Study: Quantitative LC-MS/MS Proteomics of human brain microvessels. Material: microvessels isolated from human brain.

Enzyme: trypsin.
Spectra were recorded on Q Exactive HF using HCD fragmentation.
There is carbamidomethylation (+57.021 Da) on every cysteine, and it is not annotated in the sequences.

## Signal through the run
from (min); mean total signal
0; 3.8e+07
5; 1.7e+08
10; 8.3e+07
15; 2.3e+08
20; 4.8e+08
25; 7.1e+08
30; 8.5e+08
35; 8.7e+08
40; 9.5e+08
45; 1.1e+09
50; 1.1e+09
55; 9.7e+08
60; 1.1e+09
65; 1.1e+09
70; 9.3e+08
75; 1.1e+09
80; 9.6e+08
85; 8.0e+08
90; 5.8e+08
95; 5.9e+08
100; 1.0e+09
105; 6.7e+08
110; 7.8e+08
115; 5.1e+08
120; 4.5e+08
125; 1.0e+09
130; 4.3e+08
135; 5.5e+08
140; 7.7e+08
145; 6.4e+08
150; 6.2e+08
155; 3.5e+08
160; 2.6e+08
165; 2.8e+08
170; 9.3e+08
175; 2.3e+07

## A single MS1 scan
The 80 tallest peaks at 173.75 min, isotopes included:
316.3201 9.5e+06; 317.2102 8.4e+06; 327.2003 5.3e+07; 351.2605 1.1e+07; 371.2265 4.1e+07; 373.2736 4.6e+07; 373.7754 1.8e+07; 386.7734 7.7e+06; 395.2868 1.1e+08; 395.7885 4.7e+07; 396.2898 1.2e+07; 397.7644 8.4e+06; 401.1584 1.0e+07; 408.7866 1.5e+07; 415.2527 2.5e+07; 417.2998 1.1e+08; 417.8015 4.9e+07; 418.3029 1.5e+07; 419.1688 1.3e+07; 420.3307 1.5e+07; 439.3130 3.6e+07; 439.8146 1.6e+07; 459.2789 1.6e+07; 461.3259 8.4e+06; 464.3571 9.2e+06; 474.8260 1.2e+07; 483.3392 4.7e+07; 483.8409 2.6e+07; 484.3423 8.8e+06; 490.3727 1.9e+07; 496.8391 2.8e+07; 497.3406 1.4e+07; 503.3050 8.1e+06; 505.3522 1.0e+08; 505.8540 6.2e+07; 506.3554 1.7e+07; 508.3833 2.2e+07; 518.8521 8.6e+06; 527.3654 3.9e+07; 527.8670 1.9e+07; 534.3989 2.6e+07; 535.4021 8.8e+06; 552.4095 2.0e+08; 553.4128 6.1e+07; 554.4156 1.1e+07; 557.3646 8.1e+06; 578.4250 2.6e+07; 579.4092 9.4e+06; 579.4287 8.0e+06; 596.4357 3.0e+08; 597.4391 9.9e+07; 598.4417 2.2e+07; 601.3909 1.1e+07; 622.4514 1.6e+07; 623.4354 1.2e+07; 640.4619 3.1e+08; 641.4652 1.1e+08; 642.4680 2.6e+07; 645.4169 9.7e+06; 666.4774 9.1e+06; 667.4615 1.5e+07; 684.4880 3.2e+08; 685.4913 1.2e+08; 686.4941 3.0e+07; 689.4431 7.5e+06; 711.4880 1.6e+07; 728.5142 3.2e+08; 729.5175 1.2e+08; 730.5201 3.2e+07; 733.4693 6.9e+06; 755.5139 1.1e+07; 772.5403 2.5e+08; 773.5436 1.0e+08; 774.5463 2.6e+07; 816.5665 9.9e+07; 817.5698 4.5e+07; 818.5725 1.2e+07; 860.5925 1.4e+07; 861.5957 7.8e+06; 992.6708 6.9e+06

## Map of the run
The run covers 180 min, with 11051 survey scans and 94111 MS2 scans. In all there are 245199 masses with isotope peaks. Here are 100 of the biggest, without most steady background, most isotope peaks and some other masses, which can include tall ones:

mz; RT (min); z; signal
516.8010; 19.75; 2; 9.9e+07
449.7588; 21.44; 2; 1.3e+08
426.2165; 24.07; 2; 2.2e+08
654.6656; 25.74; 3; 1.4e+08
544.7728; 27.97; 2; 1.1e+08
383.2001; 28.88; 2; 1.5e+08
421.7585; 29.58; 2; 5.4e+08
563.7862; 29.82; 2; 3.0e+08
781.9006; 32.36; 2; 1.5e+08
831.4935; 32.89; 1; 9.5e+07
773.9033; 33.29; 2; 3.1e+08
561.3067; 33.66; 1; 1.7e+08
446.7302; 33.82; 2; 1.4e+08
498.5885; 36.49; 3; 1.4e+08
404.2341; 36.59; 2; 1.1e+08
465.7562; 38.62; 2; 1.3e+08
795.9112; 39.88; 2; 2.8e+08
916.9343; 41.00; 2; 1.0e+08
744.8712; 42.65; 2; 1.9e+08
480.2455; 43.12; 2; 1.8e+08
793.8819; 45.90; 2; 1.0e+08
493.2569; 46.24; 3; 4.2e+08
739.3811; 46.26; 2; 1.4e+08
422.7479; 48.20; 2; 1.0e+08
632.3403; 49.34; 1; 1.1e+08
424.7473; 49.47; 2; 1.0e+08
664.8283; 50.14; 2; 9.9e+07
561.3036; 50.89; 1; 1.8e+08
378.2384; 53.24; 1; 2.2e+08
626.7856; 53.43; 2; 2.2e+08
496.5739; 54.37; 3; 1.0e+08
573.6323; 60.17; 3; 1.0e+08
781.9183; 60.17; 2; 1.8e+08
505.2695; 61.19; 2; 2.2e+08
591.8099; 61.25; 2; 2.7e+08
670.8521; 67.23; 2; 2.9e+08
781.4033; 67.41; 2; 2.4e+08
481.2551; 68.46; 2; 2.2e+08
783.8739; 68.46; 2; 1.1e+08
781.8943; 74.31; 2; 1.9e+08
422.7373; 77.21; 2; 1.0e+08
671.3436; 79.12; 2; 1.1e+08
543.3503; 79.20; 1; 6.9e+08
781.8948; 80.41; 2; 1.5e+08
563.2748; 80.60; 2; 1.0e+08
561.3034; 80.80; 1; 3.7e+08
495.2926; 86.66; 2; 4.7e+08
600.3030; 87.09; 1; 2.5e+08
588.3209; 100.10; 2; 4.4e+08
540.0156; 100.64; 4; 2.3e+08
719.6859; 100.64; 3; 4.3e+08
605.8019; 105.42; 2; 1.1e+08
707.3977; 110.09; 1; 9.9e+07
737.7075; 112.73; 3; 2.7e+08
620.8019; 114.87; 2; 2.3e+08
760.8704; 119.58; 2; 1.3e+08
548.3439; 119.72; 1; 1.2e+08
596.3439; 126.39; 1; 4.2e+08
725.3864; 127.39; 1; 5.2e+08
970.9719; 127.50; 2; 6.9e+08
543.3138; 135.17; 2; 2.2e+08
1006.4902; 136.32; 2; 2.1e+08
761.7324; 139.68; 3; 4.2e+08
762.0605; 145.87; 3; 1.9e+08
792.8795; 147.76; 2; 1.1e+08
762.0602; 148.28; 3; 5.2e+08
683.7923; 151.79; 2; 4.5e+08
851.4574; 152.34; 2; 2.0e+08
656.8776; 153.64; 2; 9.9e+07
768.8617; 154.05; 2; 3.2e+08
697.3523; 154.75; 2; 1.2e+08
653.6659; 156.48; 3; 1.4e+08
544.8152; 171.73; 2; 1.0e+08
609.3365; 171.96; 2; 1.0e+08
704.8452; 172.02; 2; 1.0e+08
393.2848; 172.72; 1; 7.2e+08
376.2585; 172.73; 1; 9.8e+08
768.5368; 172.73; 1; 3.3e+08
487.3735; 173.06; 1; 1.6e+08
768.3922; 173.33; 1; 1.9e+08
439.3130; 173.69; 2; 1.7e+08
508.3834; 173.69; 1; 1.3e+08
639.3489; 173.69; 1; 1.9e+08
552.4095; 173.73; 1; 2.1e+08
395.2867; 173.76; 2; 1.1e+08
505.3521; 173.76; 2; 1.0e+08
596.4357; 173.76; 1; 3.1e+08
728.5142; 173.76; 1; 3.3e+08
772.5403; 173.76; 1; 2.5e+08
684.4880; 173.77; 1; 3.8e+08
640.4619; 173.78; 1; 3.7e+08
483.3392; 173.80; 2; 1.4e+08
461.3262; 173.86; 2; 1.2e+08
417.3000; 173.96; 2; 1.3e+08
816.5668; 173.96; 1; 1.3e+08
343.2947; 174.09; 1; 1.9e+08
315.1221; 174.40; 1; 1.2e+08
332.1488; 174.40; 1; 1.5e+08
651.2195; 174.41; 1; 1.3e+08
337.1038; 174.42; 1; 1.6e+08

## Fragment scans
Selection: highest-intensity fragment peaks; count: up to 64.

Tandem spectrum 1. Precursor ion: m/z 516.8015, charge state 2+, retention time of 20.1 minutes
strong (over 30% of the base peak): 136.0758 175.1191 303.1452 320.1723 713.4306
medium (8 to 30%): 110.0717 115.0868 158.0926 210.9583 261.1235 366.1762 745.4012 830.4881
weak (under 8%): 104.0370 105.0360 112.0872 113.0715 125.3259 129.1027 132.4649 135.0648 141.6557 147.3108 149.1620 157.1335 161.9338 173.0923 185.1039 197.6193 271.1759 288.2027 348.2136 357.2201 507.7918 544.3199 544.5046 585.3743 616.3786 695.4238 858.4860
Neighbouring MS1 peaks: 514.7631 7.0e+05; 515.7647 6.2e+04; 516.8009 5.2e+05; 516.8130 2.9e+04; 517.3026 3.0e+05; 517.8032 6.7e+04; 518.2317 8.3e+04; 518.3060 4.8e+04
Best hit: YRPGTVALR 0.95
Protein: Histone H3.3 (H3-3A, P84243) (or a close relative)
Fragment ions:
112.0872 imm R-NH3
136.0758 imm Y
158.0926 y1-NH3
175.1191 y1
271.1759 y2-NH3
288.2027 y2
303.1452 b2-NH3
320.1723 b2
348.2136 y7-H2O++
357.2201 y7++
507.7918 p-H2O++
616.3786 y6
695.4238 y7-H2O
713.4306 y7
745.4012 b7
830.4881 a8
858.4860 b8

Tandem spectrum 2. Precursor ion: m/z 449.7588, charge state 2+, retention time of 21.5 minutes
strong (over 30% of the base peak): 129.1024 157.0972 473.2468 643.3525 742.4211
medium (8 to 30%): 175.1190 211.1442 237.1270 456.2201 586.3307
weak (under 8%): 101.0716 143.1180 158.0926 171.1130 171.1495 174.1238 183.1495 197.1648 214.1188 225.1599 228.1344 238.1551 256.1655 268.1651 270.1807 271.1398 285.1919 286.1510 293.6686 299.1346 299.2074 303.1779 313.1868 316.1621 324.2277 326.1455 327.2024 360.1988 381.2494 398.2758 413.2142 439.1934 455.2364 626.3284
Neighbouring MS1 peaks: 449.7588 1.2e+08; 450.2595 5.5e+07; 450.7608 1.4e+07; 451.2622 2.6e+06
Best hit: GVVGLP[Oxidation]GQR 0.90
Protein: Collagen alpha-1(I) chain (COL1A1, P02452)
Fragment ions:
101.0716 imm Q
129.1024 a2
143.1180 internal GL-CO
157.0972 b2
158.0926 y1-NH3
171.1130 internal GL
175.1190 y1
237.1270 y4++
238.1551 b3-H2O
256.1655 b3
270.1807 internal VGL
285.1919 a4
286.1510 y2-NH3
293.6686 y5++
299.1346 internal P[Oxidation]GQ
303.1779 y2
313.1868 b4
360.1988 y3
455.2364 y4-H2O
456.2201 y4-NH3
473.2468 y4
586.3307 y5
626.3284 y6-NH3
643.3525 y6
742.4211 y7

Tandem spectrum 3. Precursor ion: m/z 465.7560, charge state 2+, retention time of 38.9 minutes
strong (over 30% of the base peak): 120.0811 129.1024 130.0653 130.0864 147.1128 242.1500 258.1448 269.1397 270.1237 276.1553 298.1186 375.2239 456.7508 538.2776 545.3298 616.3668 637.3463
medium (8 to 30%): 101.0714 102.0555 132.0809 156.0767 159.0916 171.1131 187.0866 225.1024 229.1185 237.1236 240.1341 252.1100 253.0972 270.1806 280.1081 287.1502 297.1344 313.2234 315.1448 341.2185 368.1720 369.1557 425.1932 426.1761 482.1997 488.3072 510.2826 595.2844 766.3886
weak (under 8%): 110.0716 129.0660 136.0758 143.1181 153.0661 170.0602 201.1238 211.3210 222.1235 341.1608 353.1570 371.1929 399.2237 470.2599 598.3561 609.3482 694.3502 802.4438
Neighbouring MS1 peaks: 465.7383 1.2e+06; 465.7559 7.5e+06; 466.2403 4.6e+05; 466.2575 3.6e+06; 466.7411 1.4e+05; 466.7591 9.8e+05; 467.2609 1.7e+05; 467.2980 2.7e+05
Best hit: QWAGLVEK 0.99
Protein: Apolipoprotein E (APOE, P02649)
Fragment ions:
101.0714 a1
102.0555 imm E
129.0660 internal AG
129.1024 y1-H2O
130.0864 y1-NH3
143.1181 internal GL-CO
147.1128 y1
159.0916 imm W
171.1131 internal GL
201.1238 internal VE-CO
229.1185 internal VE
242.1500 internal AGL
258.1448 y2-H2O
270.1806 internal GLV
276.1553 y2
287.1502 a2
297.1344 b2-H2O
298.1186 b2-NH3
315.1448 b2
341.2185 internal AGLV
368.1720 b3-H2O
369.1557 b3-NH3
375.2239 y3
399.2237 internal GLVE
425.1932 b4-H2O
426.1761 b4-NH3
456.7508 p-H2O++
488.3072 y4
538.2776 b5-H2O
545.3298 y5
598.3561 y6-H2O
616.3668 y6
637.3463 b6-H2O
766.3886 b7-H2O
802.4438 y7

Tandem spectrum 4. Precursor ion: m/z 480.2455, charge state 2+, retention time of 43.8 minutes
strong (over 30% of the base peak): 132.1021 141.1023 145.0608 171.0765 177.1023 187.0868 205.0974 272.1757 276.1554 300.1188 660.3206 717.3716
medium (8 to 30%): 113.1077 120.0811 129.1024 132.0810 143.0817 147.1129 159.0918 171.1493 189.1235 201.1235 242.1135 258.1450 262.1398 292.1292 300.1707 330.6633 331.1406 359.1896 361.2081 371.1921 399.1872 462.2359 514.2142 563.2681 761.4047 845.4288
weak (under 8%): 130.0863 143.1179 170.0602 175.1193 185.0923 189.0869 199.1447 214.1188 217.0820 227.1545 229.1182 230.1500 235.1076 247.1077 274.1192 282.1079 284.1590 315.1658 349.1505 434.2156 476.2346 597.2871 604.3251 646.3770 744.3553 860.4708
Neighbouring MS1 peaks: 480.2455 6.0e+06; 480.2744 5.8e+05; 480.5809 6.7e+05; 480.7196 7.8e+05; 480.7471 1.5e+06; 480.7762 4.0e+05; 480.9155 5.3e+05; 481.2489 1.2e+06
Best hit: LWPSDVDK 0.99
Protein: 2',3'-cyclic-nucleotide 3'-phosphodiesterase (CNP, P09543)
Fragment ions:
129.1024 y1-H2O
130.0863 y1-NH3
147.1129 y1
159.0918 imm W
262.1398 y2
272.1757 a2
300.1707 b2
330.6633 y6++
361.2081 y3
476.2346 y4
563.2681 y5
660.3206 y6

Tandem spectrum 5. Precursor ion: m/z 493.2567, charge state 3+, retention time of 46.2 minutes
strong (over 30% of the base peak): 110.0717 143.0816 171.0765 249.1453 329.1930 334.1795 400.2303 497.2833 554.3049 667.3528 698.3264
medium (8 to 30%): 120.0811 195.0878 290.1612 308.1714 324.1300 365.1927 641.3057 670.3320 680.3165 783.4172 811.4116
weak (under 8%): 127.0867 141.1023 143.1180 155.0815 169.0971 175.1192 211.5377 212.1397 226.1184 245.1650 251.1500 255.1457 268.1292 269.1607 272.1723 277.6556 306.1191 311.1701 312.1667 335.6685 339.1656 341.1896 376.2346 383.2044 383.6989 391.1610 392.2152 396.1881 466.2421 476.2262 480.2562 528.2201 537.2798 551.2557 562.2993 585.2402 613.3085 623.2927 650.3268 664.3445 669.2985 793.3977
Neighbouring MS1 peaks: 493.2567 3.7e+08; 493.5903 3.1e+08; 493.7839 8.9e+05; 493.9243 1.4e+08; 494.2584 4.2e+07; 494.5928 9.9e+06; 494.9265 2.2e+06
Best hit: GLHGEFGLP[Oxidation]GPAGPR 0.90
Protein: Collagen alpha-2(I) chain (COL1A2, P08123)
Fragment ions:
110.0717 imm H
120.0811 imm F
127.0867 internal GP-CO
141.1023 internal PA-CO
143.0816 internal P[Oxidation]G-CO
143.1180 a2
155.0815 internal GP
169.0971 internal PA
171.0765 internal P[Oxidation]G
175.1192 y1
195.0878 internal HG
226.1184 internal GPA
249.1453 y5++
251.1500 internal LH
255.1457 y2-NH3
268.1292 internal P[Oxidation]GP
272.1723 y2
277.6556 y6++
290.1612 b3-H2O
306.1191 internal HGE-H2O
308.1714 b3
312.1667 y3-NH3
324.1300 internal HGE
329.1930 y3
334.1795 y7++
339.1656 internal P[Oxidation]GPA
365.1927 b4
383.2044 y4-NH3
391.1610 internal GEFG
396.1881 internal P[Oxidation]GPAG
400.2303 y4
476.2262 b5-H2O
480.2562 y5-NH3
497.2833 y5
537.2798 y6-NH3
554.3049 y6
613.3085 a6
623.2927 b6-H2O
641.3057 b6
650.3268 y7-NH3
667.3528 y7
670.3320 a7
680.3165 b7-H2O
698.3264 b7
783.4172 a8
793.3977 b8-H2O
811.4116 b8

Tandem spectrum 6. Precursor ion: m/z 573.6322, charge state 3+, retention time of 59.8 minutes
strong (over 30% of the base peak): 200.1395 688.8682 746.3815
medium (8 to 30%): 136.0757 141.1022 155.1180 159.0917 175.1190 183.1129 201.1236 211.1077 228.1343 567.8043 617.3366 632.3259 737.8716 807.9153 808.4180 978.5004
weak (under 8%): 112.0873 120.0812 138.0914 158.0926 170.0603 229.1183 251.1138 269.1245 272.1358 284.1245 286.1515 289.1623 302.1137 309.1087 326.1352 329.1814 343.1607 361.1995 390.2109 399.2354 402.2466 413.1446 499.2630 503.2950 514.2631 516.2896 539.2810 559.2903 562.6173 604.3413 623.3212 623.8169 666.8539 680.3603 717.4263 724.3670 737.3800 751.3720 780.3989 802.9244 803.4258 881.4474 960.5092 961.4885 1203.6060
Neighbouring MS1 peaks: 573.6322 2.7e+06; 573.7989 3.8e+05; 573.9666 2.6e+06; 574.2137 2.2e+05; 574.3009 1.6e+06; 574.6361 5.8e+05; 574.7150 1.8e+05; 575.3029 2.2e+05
Best hit: NLDIERPTYTNLNR 0.99
Protein: Tubulin alpha-1B chain (TUBA1B, P68363) (or a close relative)
Fragment ions:
112.0873 imm R-NH3
136.0757 imm Y
158.0926 y1-NH3
175.1190 y1
200.1395 a2
201.1236 internal LD-CO
211.1077 b2-NH3
228.1343 b2
229.1183 internal LD
272.1358 y2-NH3
286.1515 internal ER
289.1623 y2
326.1352 b3-NH3
329.1814 internal TNL
343.1607 b3
399.2354 internal IER
402.2466 y3
499.2630 y4-NH3
514.2631 internal DIER
516.2896 y4
559.2903 y9-NH3++
567.8043 y9++
617.3366 y5
623.3212 y10-H2O++
623.8169 y10-NH3++
632.3259 y10++
680.3603 y11-NH3++
688.8682 y11++
724.3670 b6-NH3
737.3800 y12-H2O++
737.8716 y12-NH3++
746.3815 y12++
780.3989 y6
802.9244 y13++
803.4258 y13++ M+1
881.4474 y7
978.5004 y8
1203.6060 b10
Likely interfering peptide: WDQLTLSQR (2+, m/z 573.80): b2 302.1137, y3 390.2109, y4 503.2950, y5 604.3413, y6 717.4263, y8 960.5092

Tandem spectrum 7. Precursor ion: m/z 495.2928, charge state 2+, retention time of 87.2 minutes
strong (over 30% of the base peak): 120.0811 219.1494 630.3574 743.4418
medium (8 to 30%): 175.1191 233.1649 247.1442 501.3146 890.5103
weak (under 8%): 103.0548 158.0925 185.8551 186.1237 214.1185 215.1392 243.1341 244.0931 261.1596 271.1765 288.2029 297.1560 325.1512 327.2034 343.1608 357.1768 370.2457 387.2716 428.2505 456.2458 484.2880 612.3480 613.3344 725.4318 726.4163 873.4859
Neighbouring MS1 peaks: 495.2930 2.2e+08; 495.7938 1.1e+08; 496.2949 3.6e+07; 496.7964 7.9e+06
Best hit: VFLENVIR 0.99
Protein: Histone H4 (H4C1, P62805)
Fragment ions:
120.0811 imm F
158.0925 y1-NH3
175.1191 y1
186.1237 internal NV-CO
214.1185 internal NV
215.1392 internal LE-CO
219.1494 a2
233.1649 internal FL-CO
243.1341 internal LE
244.0931 internal EN
247.1442 b2
261.1596 internal FL
271.1765 y2-NH3
288.2029 y2
325.1512 internal ENV-H2O
327.2034 internal NVI
343.1608 internal ENV
357.1768 internal LEN
370.2457 y3-NH3
387.2716 y3
456.2458 internal LENV
484.2880 y4-NH3
501.3146 y4
612.3480 y5-H2O
613.3344 y5-NH3
630.3574 y5
725.4318 y6-H2O
726.4163 y6-NH3
743.4418 y6
873.4859 y7-NH3
890.5103 y7

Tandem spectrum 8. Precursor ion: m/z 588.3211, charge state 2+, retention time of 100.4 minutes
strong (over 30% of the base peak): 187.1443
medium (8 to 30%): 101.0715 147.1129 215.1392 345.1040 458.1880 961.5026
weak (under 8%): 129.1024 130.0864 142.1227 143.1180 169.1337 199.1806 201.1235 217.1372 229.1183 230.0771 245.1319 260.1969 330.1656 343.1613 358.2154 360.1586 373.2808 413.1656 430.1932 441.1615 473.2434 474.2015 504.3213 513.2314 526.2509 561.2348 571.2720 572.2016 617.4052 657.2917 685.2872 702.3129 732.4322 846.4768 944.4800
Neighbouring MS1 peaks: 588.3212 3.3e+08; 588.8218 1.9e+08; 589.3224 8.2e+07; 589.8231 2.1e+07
Best hit: TLN[Deamidated]NDIMLIK 0.99
Protein: Serine protease 1 (PRSS1, P07477)
Fragment ions:
129.1024 y1-H2O
130.0864 y1-NH3
147.1129 y1
187.1443 a2
201.1235 internal LN[Deamidated]-CO
215.1392 b2
217.1372 internal IM-CO
229.1183 internal LN[Deamidated]
230.0771 internal N[Deamidated]N
245.1319 internal IM
260.1969 y2
330.1656 b3
343.1613 internal LN[Deamidated]N
345.1040 internal N[Deamidated]ND
358.2154 internal IML
360.1586 internal DIM
373.2808 y3
458.1880 internal LN[Deamidated]ND
473.2434 internal DIML
474.2015 internal NDIM
504.3213 y4
617.4052 y5
732.4322 y6
846.4768 y7
944.4800 y8-NH3
961.5026 y8

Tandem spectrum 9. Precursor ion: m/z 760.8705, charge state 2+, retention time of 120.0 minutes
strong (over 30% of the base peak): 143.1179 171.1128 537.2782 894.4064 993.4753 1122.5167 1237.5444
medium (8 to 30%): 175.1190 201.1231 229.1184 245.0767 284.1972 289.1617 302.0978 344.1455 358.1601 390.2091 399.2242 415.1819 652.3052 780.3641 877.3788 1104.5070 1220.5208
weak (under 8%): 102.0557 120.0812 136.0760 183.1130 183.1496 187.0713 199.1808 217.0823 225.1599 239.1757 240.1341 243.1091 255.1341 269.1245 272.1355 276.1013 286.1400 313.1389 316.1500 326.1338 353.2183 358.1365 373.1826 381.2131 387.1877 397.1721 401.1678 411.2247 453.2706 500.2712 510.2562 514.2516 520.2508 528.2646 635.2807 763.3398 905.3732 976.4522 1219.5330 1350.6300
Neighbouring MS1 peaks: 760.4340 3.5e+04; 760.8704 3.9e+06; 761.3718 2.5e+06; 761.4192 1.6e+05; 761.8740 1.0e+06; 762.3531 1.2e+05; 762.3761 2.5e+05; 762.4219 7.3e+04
Best hit: GLIDEVNQDFTNR 0.99
Protein: Fibrinogen alpha chain (FGA, P02671)
Fragment ions:
102.0557 imm E
120.0812 imm F
143.1179 a2
171.1128 b2
175.1190 y1
201.1231 internal ID-CO
217.0823 internal DE-CO
229.1184 internal ID
243.1091 internal NQ
245.0767 internal DE
272.1355 y2-NH3
284.1972 b3
289.1617 y2
326.1338 internal DEV-H2O
344.1455 internal DEV
358.1365 internal NQD
358.1601 internal IDE
373.1826 y3-NH3
381.2131 b4-H2O
390.2091 y3
399.2242 b4
500.2712 a5
510.2562 b5-H2O
520.2508 y4-NH3
528.2646 b5
537.2782 y4
635.2807 y5-NH3
652.3052 y5
763.3398 y6-NH3
780.3641 y6
877.3788 y7-NH3
894.4064 y7
976.4522 y8-NH3
993.4753 y8
1104.5070 y9-H2O
1122.5167 y9
1219.5330 y10-H2O
1220.5208 y10-NH3
1237.5444 y10
1350.6300 y11

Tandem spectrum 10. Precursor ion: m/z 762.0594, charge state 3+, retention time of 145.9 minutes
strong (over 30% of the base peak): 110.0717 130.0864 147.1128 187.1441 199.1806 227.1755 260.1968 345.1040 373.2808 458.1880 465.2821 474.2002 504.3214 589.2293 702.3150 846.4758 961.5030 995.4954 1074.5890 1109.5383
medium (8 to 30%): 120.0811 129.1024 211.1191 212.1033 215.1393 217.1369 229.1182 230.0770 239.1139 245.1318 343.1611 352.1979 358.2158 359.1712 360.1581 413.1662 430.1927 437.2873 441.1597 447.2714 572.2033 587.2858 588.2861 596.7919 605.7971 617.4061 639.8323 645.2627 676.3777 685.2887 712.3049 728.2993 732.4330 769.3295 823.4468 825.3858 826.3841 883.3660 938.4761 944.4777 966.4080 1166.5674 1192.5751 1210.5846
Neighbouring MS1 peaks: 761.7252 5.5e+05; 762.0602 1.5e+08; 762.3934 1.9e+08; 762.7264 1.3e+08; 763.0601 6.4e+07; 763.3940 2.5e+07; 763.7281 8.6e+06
Best hit: IITHPNFN[Deamidated]GNTLDNDIMLIK 0.99
Protein: Trypsin (P00761, Sus scrofa), a common contaminant
Fragment ions:
110.0717 imm H
120.0811 imm F
129.1024 y1-H2O
130.0864 y1-NH3
147.1128 y1
187.1441 y3++
199.1806 a2
211.1191 internal TH-CO
212.1033 internal PN
215.1393 internal IT
217.1369 internal IM-CO
227.1755 b2
229.1182 internal LD
230.0770 internal DN
239.1139 internal TH
245.1318 internal IM
260.1968 y2
343.1611 internal LDN
345.1040 internal DND
352.1979 internal ITH
358.2158 internal IML
359.1712 internal PNF
360.1581 internal DIM
373.2808 y3
437.2873 a4
447.2714 b4-H2O
458.1880 internal LDND
465.2821 b4
474.2002 internal PNFN[Deamidated]
504.3214 y4
596.7919 b11-H2O++
605.7971 b11++
617.4061 y5
645.2627 internal PNFN[Deamidated]GN
676.3777 b6
732.4330 y6
823.4468 b7
825.3858 b15-H2O++
846.4758 y7
938.4761 b8
944.4777 y8-NH3
961.5030 y8
995.4954 b9
1074.5890 y9
1109.5383 b10
1192.5751 b11-H2O
1210.5846 b11

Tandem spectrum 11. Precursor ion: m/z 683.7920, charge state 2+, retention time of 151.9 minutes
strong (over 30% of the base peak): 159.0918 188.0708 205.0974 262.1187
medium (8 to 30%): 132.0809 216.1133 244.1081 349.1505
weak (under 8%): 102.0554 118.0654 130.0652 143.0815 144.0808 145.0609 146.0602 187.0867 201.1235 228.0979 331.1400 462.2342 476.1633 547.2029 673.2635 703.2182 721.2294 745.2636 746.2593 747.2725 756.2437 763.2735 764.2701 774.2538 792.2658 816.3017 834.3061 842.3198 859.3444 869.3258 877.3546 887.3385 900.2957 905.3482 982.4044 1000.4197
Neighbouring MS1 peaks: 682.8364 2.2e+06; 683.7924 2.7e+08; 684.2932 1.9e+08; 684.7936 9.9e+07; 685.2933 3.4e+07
Best hit: TGEPDEEEGTFR 0.60; else anything else 0.40
Protein: Phospholemman (FXYD1, O00168), if the peptide is right
Fragment ions:
102.0554 imm E
869.3258 b8-H2O
887.3385 b8
982.4044 y8

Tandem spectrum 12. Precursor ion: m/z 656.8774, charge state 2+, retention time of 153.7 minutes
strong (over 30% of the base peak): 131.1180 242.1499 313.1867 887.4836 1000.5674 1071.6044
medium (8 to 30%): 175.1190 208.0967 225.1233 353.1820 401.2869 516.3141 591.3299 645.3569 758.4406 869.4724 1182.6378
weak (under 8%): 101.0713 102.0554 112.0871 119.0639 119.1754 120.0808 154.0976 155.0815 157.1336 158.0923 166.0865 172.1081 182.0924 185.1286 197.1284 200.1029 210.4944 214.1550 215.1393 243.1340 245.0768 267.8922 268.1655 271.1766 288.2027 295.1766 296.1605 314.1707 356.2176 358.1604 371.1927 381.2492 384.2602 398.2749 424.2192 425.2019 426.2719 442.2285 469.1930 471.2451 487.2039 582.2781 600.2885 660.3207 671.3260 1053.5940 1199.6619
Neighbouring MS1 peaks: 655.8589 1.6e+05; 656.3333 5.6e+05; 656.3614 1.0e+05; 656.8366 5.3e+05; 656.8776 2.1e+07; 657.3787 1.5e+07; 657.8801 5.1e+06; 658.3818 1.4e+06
Best hit: IQAIELEDLLR 0.99
Protein: Biglycan (BGN, P21810)
Fragment ions:
101.0713 imm Q
102.0554 imm E
112.0871 imm R-NH3
157.1336 internal AI-CO
158.0923 y1-NH3
172.1081 internal QA-CO
175.1190 y1
185.1286 internal AI
200.1029 internal QA
214.1550 a2
215.1393 internal IE-CO
225.1233 b2-NH3
242.1499 b2
243.1340 internal IE
245.0768 internal ED
271.1766 y2-NH3
288.2027 y2
295.1766 b3-H2O
296.1605 b3-NH3
313.1867 b3
314.1707 internal AIE
356.2176 internal IEL
358.1604 internal LED
384.2602 y3-NH3
398.2749 a4
401.2869 y3
426.2719 b4
442.2285 internal QAIE
471.2451 internal LEDL
487.2039 internal ELED
516.3141 y4
591.3299 y10-H2O++
645.3569 y5
758.4406 y6
869.4724 y7-H2O
887.4836 y7
1000.5674 y8
1053.5940 y9-H2O
1071.6044 y9
1182.6378 y10-NH3
1199.6619 y10

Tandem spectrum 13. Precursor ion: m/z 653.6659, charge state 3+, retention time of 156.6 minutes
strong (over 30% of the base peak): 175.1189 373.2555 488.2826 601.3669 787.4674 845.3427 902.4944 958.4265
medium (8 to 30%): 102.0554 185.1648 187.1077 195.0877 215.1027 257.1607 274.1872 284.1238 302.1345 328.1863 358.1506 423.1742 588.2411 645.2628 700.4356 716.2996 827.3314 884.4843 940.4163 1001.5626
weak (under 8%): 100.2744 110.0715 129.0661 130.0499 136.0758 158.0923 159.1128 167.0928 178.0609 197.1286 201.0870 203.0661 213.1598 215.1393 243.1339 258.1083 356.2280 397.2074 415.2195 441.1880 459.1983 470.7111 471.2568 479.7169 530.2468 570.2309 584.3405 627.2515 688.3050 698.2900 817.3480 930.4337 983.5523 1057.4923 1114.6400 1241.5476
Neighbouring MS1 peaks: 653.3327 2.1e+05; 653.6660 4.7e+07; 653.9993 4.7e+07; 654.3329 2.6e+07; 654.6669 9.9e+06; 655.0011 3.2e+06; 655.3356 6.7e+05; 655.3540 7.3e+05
Best hit: GHYTEGAELVDSVLDVVR 0.99
Protein: Tubulin beta-4B chain (TUBB4B, P68371) (or a close relative)
Fragment ions:
102.0554 imm E
110.0715 imm H
129.0661 internal GA
136.0758 imm Y
158.0923 y1-NH3
159.1128 internal SV-CO
167.0928 a2
175.1189 y1
185.1648 internal LV-CO
187.1077 internal SV
195.0877 b2
201.0870 internal AE
203.0661 internal DS
213.1598 internal LV
215.1027 internal VD
215.1393 internal EL-CO
243.1339 internal EL
257.1607 y2-NH3
258.1083 internal EGA
274.1872 y2
284.1238 internal VDS-H2O
302.1345 internal VDS
328.1863 internal LVD
356.2280 y3-NH3
358.1506 b3
373.2555 y3
415.2195 internal LVDS
423.1742 b8++
441.1880 b4-H2O
459.1983 b4
470.7111 b9-H2O++
471.2568 y4-NH3
479.7169 b9++
488.2826 y4
570.2309 b5-H2O
584.3405 y5-NH3
588.2411 b5
601.3669 y5
627.2515 b6-H2O
645.2628 b6
688.3050 a7
698.2900 b7-H2O
700.4356 y6
716.2996 b7
787.4674 y7
817.3480 a8
827.3314 b8-H2O
845.3427 b8
884.4843 y8-H2O
902.4944 y8
930.4337 a9
940.4163 b9-H2O
958.4265 b9
983.5523 y9-H2O
1001.5626 y9
1057.4923 b10
1114.6400 y10
1241.5476 b12-H2O

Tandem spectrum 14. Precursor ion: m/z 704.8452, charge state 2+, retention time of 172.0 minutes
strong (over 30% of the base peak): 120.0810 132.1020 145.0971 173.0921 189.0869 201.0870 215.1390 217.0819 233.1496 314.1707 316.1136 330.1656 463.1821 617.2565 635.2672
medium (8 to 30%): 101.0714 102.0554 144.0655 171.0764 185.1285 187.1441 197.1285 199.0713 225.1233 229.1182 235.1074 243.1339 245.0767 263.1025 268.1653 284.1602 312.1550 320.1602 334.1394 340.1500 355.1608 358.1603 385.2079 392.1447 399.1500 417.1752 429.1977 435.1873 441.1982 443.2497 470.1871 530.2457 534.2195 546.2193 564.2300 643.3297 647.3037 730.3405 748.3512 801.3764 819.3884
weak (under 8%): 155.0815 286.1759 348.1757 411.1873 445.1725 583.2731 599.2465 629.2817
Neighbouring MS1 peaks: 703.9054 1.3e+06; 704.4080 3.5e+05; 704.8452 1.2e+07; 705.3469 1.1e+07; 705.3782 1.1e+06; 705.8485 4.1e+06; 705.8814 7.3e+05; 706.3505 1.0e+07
Best hit: TAFDEAIAELDTL 0.99
Protein: 14-3-3 protein beta/alpha (YWHAB, P31946) (or a close relative)
Fragment ions:
102.0554 imm E
120.0810 imm F
132.1020 y1
145.0971 a2
155.0815 b2-H2O
173.0921 b2
185.1285 internal AI
189.0869 internal DT-CO
199.0713 internal DT-H2O
201.0870 internal EA
215.1390 y2-H2O
217.0819 internal DT
225.1233 internal EL-H2O
229.1182 internal LD
233.1496 y2
235.1074 internal FD-CO
243.1339 internal EL
245.0767 internal DE
263.1025 internal FD
314.1707 internal EAI
316.1136 internal DEA
320.1602 b3
330.1656 y3-H2O
334.1394 internal AFD
340.1500 internal ELD-H2O
348.1757 y3
358.1603 internal ELD
385.2079 internal EAIA
392.1447 internal FDE
417.1752 b4-H2O
429.1977 internal DEAI
435.1873 b4
443.2497 y4-H2O
463.1821 internal AFDE
546.2193 b5-H2O
564.2300 b5
617.2565 b6-H2O
635.2672 b6
643.3297 y6-H2O
730.3405 b7-H2O
748.3512 b7
801.3764 b8-H2O
819.3884 b8

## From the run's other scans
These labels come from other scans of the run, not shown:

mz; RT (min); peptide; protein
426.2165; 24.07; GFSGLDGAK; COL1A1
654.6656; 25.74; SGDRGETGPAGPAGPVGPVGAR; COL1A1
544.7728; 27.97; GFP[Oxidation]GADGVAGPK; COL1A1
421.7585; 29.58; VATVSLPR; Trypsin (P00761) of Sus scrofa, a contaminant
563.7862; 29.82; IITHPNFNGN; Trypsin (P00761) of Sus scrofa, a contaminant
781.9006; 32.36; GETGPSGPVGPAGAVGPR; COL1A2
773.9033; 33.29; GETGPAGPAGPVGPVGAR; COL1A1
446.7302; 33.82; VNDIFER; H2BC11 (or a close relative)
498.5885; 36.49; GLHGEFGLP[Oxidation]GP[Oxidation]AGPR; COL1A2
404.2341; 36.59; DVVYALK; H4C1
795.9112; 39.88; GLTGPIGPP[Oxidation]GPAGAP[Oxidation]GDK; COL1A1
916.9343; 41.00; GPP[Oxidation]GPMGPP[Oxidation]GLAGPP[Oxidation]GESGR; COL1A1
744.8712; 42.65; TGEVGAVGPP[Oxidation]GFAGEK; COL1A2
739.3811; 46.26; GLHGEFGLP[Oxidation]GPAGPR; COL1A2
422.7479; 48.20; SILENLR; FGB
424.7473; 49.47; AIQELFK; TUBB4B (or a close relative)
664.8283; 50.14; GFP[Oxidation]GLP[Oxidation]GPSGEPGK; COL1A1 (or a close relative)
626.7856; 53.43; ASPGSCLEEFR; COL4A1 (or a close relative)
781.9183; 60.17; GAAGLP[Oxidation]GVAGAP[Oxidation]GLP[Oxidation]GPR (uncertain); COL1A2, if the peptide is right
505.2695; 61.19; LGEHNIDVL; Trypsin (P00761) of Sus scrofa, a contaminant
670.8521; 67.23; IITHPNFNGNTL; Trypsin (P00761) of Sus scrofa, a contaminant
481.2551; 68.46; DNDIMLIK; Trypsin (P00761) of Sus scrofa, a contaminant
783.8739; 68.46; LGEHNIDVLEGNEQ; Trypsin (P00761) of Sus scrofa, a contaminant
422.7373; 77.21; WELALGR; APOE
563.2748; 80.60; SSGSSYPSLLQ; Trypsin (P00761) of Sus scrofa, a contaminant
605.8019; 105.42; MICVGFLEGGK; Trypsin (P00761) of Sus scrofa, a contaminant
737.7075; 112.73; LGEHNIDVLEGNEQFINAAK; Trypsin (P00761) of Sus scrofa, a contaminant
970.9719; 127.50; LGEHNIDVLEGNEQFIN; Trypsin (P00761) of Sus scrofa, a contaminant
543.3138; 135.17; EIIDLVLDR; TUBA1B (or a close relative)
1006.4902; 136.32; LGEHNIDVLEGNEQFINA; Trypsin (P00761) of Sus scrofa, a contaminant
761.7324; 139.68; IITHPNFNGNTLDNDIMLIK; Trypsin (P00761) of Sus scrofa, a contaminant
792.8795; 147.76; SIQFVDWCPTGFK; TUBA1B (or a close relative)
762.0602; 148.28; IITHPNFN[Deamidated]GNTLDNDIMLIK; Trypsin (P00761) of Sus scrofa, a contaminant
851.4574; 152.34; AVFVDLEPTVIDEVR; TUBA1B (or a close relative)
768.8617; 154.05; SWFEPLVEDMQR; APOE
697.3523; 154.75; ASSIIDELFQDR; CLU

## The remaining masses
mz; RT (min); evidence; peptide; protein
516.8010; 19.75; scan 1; YRPGTVALR; H3-3A (or a close relative)
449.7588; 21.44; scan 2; GVVGLP[Oxidation]GQR; COL1A1
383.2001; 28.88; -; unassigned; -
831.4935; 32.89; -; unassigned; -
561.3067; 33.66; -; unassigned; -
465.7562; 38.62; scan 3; QWAGLVEK; APOE
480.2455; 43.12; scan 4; LWPSDVDK; CNP
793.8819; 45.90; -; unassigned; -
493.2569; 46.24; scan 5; GLHGEFGLP[Oxidation]GPAGPR; COL1A2
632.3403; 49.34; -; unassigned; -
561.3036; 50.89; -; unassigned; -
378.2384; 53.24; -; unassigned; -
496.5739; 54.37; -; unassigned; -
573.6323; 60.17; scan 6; NLDIERPTYTNLNR; TUBA1B (or a close relative)
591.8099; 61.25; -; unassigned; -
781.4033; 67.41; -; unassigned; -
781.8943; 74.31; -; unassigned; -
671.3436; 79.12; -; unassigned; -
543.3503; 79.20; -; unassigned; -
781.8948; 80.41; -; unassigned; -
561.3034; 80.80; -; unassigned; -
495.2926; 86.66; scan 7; VFLENVIR; H4C1
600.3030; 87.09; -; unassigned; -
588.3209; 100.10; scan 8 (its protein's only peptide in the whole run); TLN[Deamidated]NDIMLIK; PRSS1 (rests on one peptide)
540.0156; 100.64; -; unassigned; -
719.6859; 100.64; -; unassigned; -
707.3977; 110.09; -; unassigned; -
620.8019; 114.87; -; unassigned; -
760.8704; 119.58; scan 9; GLIDEVNQDFTNR; FGA
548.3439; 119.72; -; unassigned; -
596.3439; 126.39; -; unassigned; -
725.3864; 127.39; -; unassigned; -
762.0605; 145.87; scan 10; IITHPNFN[Deamidated]GNTLDNDIMLIK; Trypsin (P00761) of Sus scrofa, a contaminant
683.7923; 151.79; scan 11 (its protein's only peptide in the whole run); TGEPDEEEGTFR (uncertain); FXYD1, if the peptide is right (rests on one peptide)
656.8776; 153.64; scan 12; IQAIELEDLLR; BGN
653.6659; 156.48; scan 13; GHYTEGAELVDSVLDVVR; TUBB4B (or a close relative)
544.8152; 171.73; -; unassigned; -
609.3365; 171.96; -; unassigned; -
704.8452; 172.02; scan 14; TAFDEAIAELDTL; YWHAB (or a close relative)
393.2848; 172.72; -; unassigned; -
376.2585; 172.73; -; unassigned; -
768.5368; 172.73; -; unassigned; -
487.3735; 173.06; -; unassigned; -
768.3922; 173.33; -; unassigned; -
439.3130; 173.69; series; likely an ethoxylated polymer, in a series 44.026 Da apart in neutral mass; -
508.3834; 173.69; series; likely an ethoxylated polymer, in a series 44.026 Da apart in neutral mass; -
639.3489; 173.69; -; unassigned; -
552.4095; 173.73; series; likely an ethoxylated polymer, in a series 44.026 Da apart in neutral mass; -
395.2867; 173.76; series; likely an ethoxylated polymer, in a series 44.026 Da apart in neutral mass; -
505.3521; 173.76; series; likely an ethoxylated polymer, in a series 44.026 Da apart in neutral mass; -
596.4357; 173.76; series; likely an ethoxylated polymer, in a series 44.026 Da apart in neutral mass; -
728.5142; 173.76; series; likely an ethoxylated polymer, in a series 44.026 Da apart in neutral mass; -
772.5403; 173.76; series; likely an ethoxylated polymer, in a series 44.026 Da apart in neutral mass; -
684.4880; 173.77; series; likely an ethoxylated polymer, in a series 44.026 Da apart in neutral mass; -
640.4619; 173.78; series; likely an ethoxylated polymer, in a series 44.026 Da apart in neutral mass; -
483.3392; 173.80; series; likely an ethoxylated polymer, in a series 44.026 Da apart in neutral mass; -
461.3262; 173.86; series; likely an ethoxylated polymer, in a series 44.026 Da apart in neutral mass; -
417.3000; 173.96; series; likely an ethoxylated polymer, in a series 44.026 Da apart in neutral mass; -
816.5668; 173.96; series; likely an ethoxylated polymer, in a series 44.026 Da apart in neutral mass; -
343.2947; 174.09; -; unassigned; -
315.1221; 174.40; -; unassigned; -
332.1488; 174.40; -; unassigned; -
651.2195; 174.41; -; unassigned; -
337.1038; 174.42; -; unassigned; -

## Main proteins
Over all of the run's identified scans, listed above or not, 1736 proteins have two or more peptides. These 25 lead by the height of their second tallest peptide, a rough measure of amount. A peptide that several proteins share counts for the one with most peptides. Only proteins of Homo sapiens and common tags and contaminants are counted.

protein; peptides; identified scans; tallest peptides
Trypsin (P00761, Sus scrofa), a common contaminant; 49; 425; 6.9e+08 5.4e+08 5.2e+08
Histone H2A type 1-B/E (H2AC4, P04908) (or a close relative); 15; 79; 5.8e+08 3.4e+08 2.7e+07
Collagen alpha-1(I) chain (COL1A1, P02452); 55; 496; 3.1e+08 2.8e+08 2.2e+08
Collagen alpha-2(I) chain (COL1A2, P08123); 68; 445; 4.2e+08 2.6e+08 1.9e+08
Tubulin alpha-1B chain (TUBA1B, P68363) (or a close relative); 71; 251; 2.2e+08 2.0e+08 1.1e+08
Histone H2B type 1-J (H2BC11, P06899) (or a close relative); 12; 59; 6.4e+08 1.4e+08 8.8e+07
Apolipoprotein E (APOE, P02649); 41; 120; 3.2e+08 1.3e+08 1.0e+08
Histone H4 (H4C1, P62805); 16; 85; 4.7e+08 1.1e+08 4.8e+07
Tubulin beta-4B chain (TUBB4B, P68371) (or a close relative); 81; 261; 1.4e+08 1.0e+08 5.7e+07
Histone H3.3 (H3-3A, P84243); 16; 67; 4.0e+08 9.9e+07 9.2e+07
Fibrinogen alpha chain (FGA, P02671); 41; 144; 1.3e+08 8.5e+07 4.2e+07
Collagen alpha-1(IV) chain (COL4A1, P02462); 43; 156; 2.2e+08 7.3e+07 5.2e+07
Clusterin (CLU, P10909); 41; 138; 1.2e+08 6.5e+07 5.7e+07
Collagen alpha-1(III) chain (COL3A1, P02461); 28; 156; 8.0e+07 6.4e+07 1.6e+07
Tubulointerstitial nephritis antigen-like (TINAGL1, Q9GZM7); 62; 181; 6.1e+07 5.6e+07 5.2e+07
Fibrinogen beta chain (FGB, P02675); 60; 172; 1.0e+08 5.6e+07 5.3e+07
Actin, cytoplasmic 2 (ACTG1, P63261) (or a close relative); 52; 150; 1.7e+08 5.6e+07 4.2e+07
Myelin proteolipid protein (PLP1, P60201); 12; 30; 5.4e+07 5.4e+07 1.7e+07
Heterogeneous nuclear ribonucleoproteins A2/B1 (HNRNPA2B1, P22626); 19; 40; 5.5e+07 5.3e+07 2.4e+07
Creatine kinase B-type (CKB, P12277); 33; 88; 5.8e+07 5.2e+07 2.4e+07
Ubiquitin-ribosomal protein eL40 fusion protein (UBA52, P62987) (or a close relative); 6; 24; 6.5e+07 5.2e+07 2.1e+07
Vimentin (VIM, P08670); 38; 91; 6.9e+07 5.0e+07 4.5e+07
Fibrinogen gamma chain (FGG, P02679); 50; 111; 8.3e+07 4.9e+07 4.3e+07
Collagen alpha-2(IV) chain (COL4A2, P08572); 51; 243; 9.2e+07 4.8e+07 4.7e+07
Albumin (ALB, P02769, Bos taurus), a common contaminant; 68; 182; 6.5e+07 4.6e+07 4.3e+07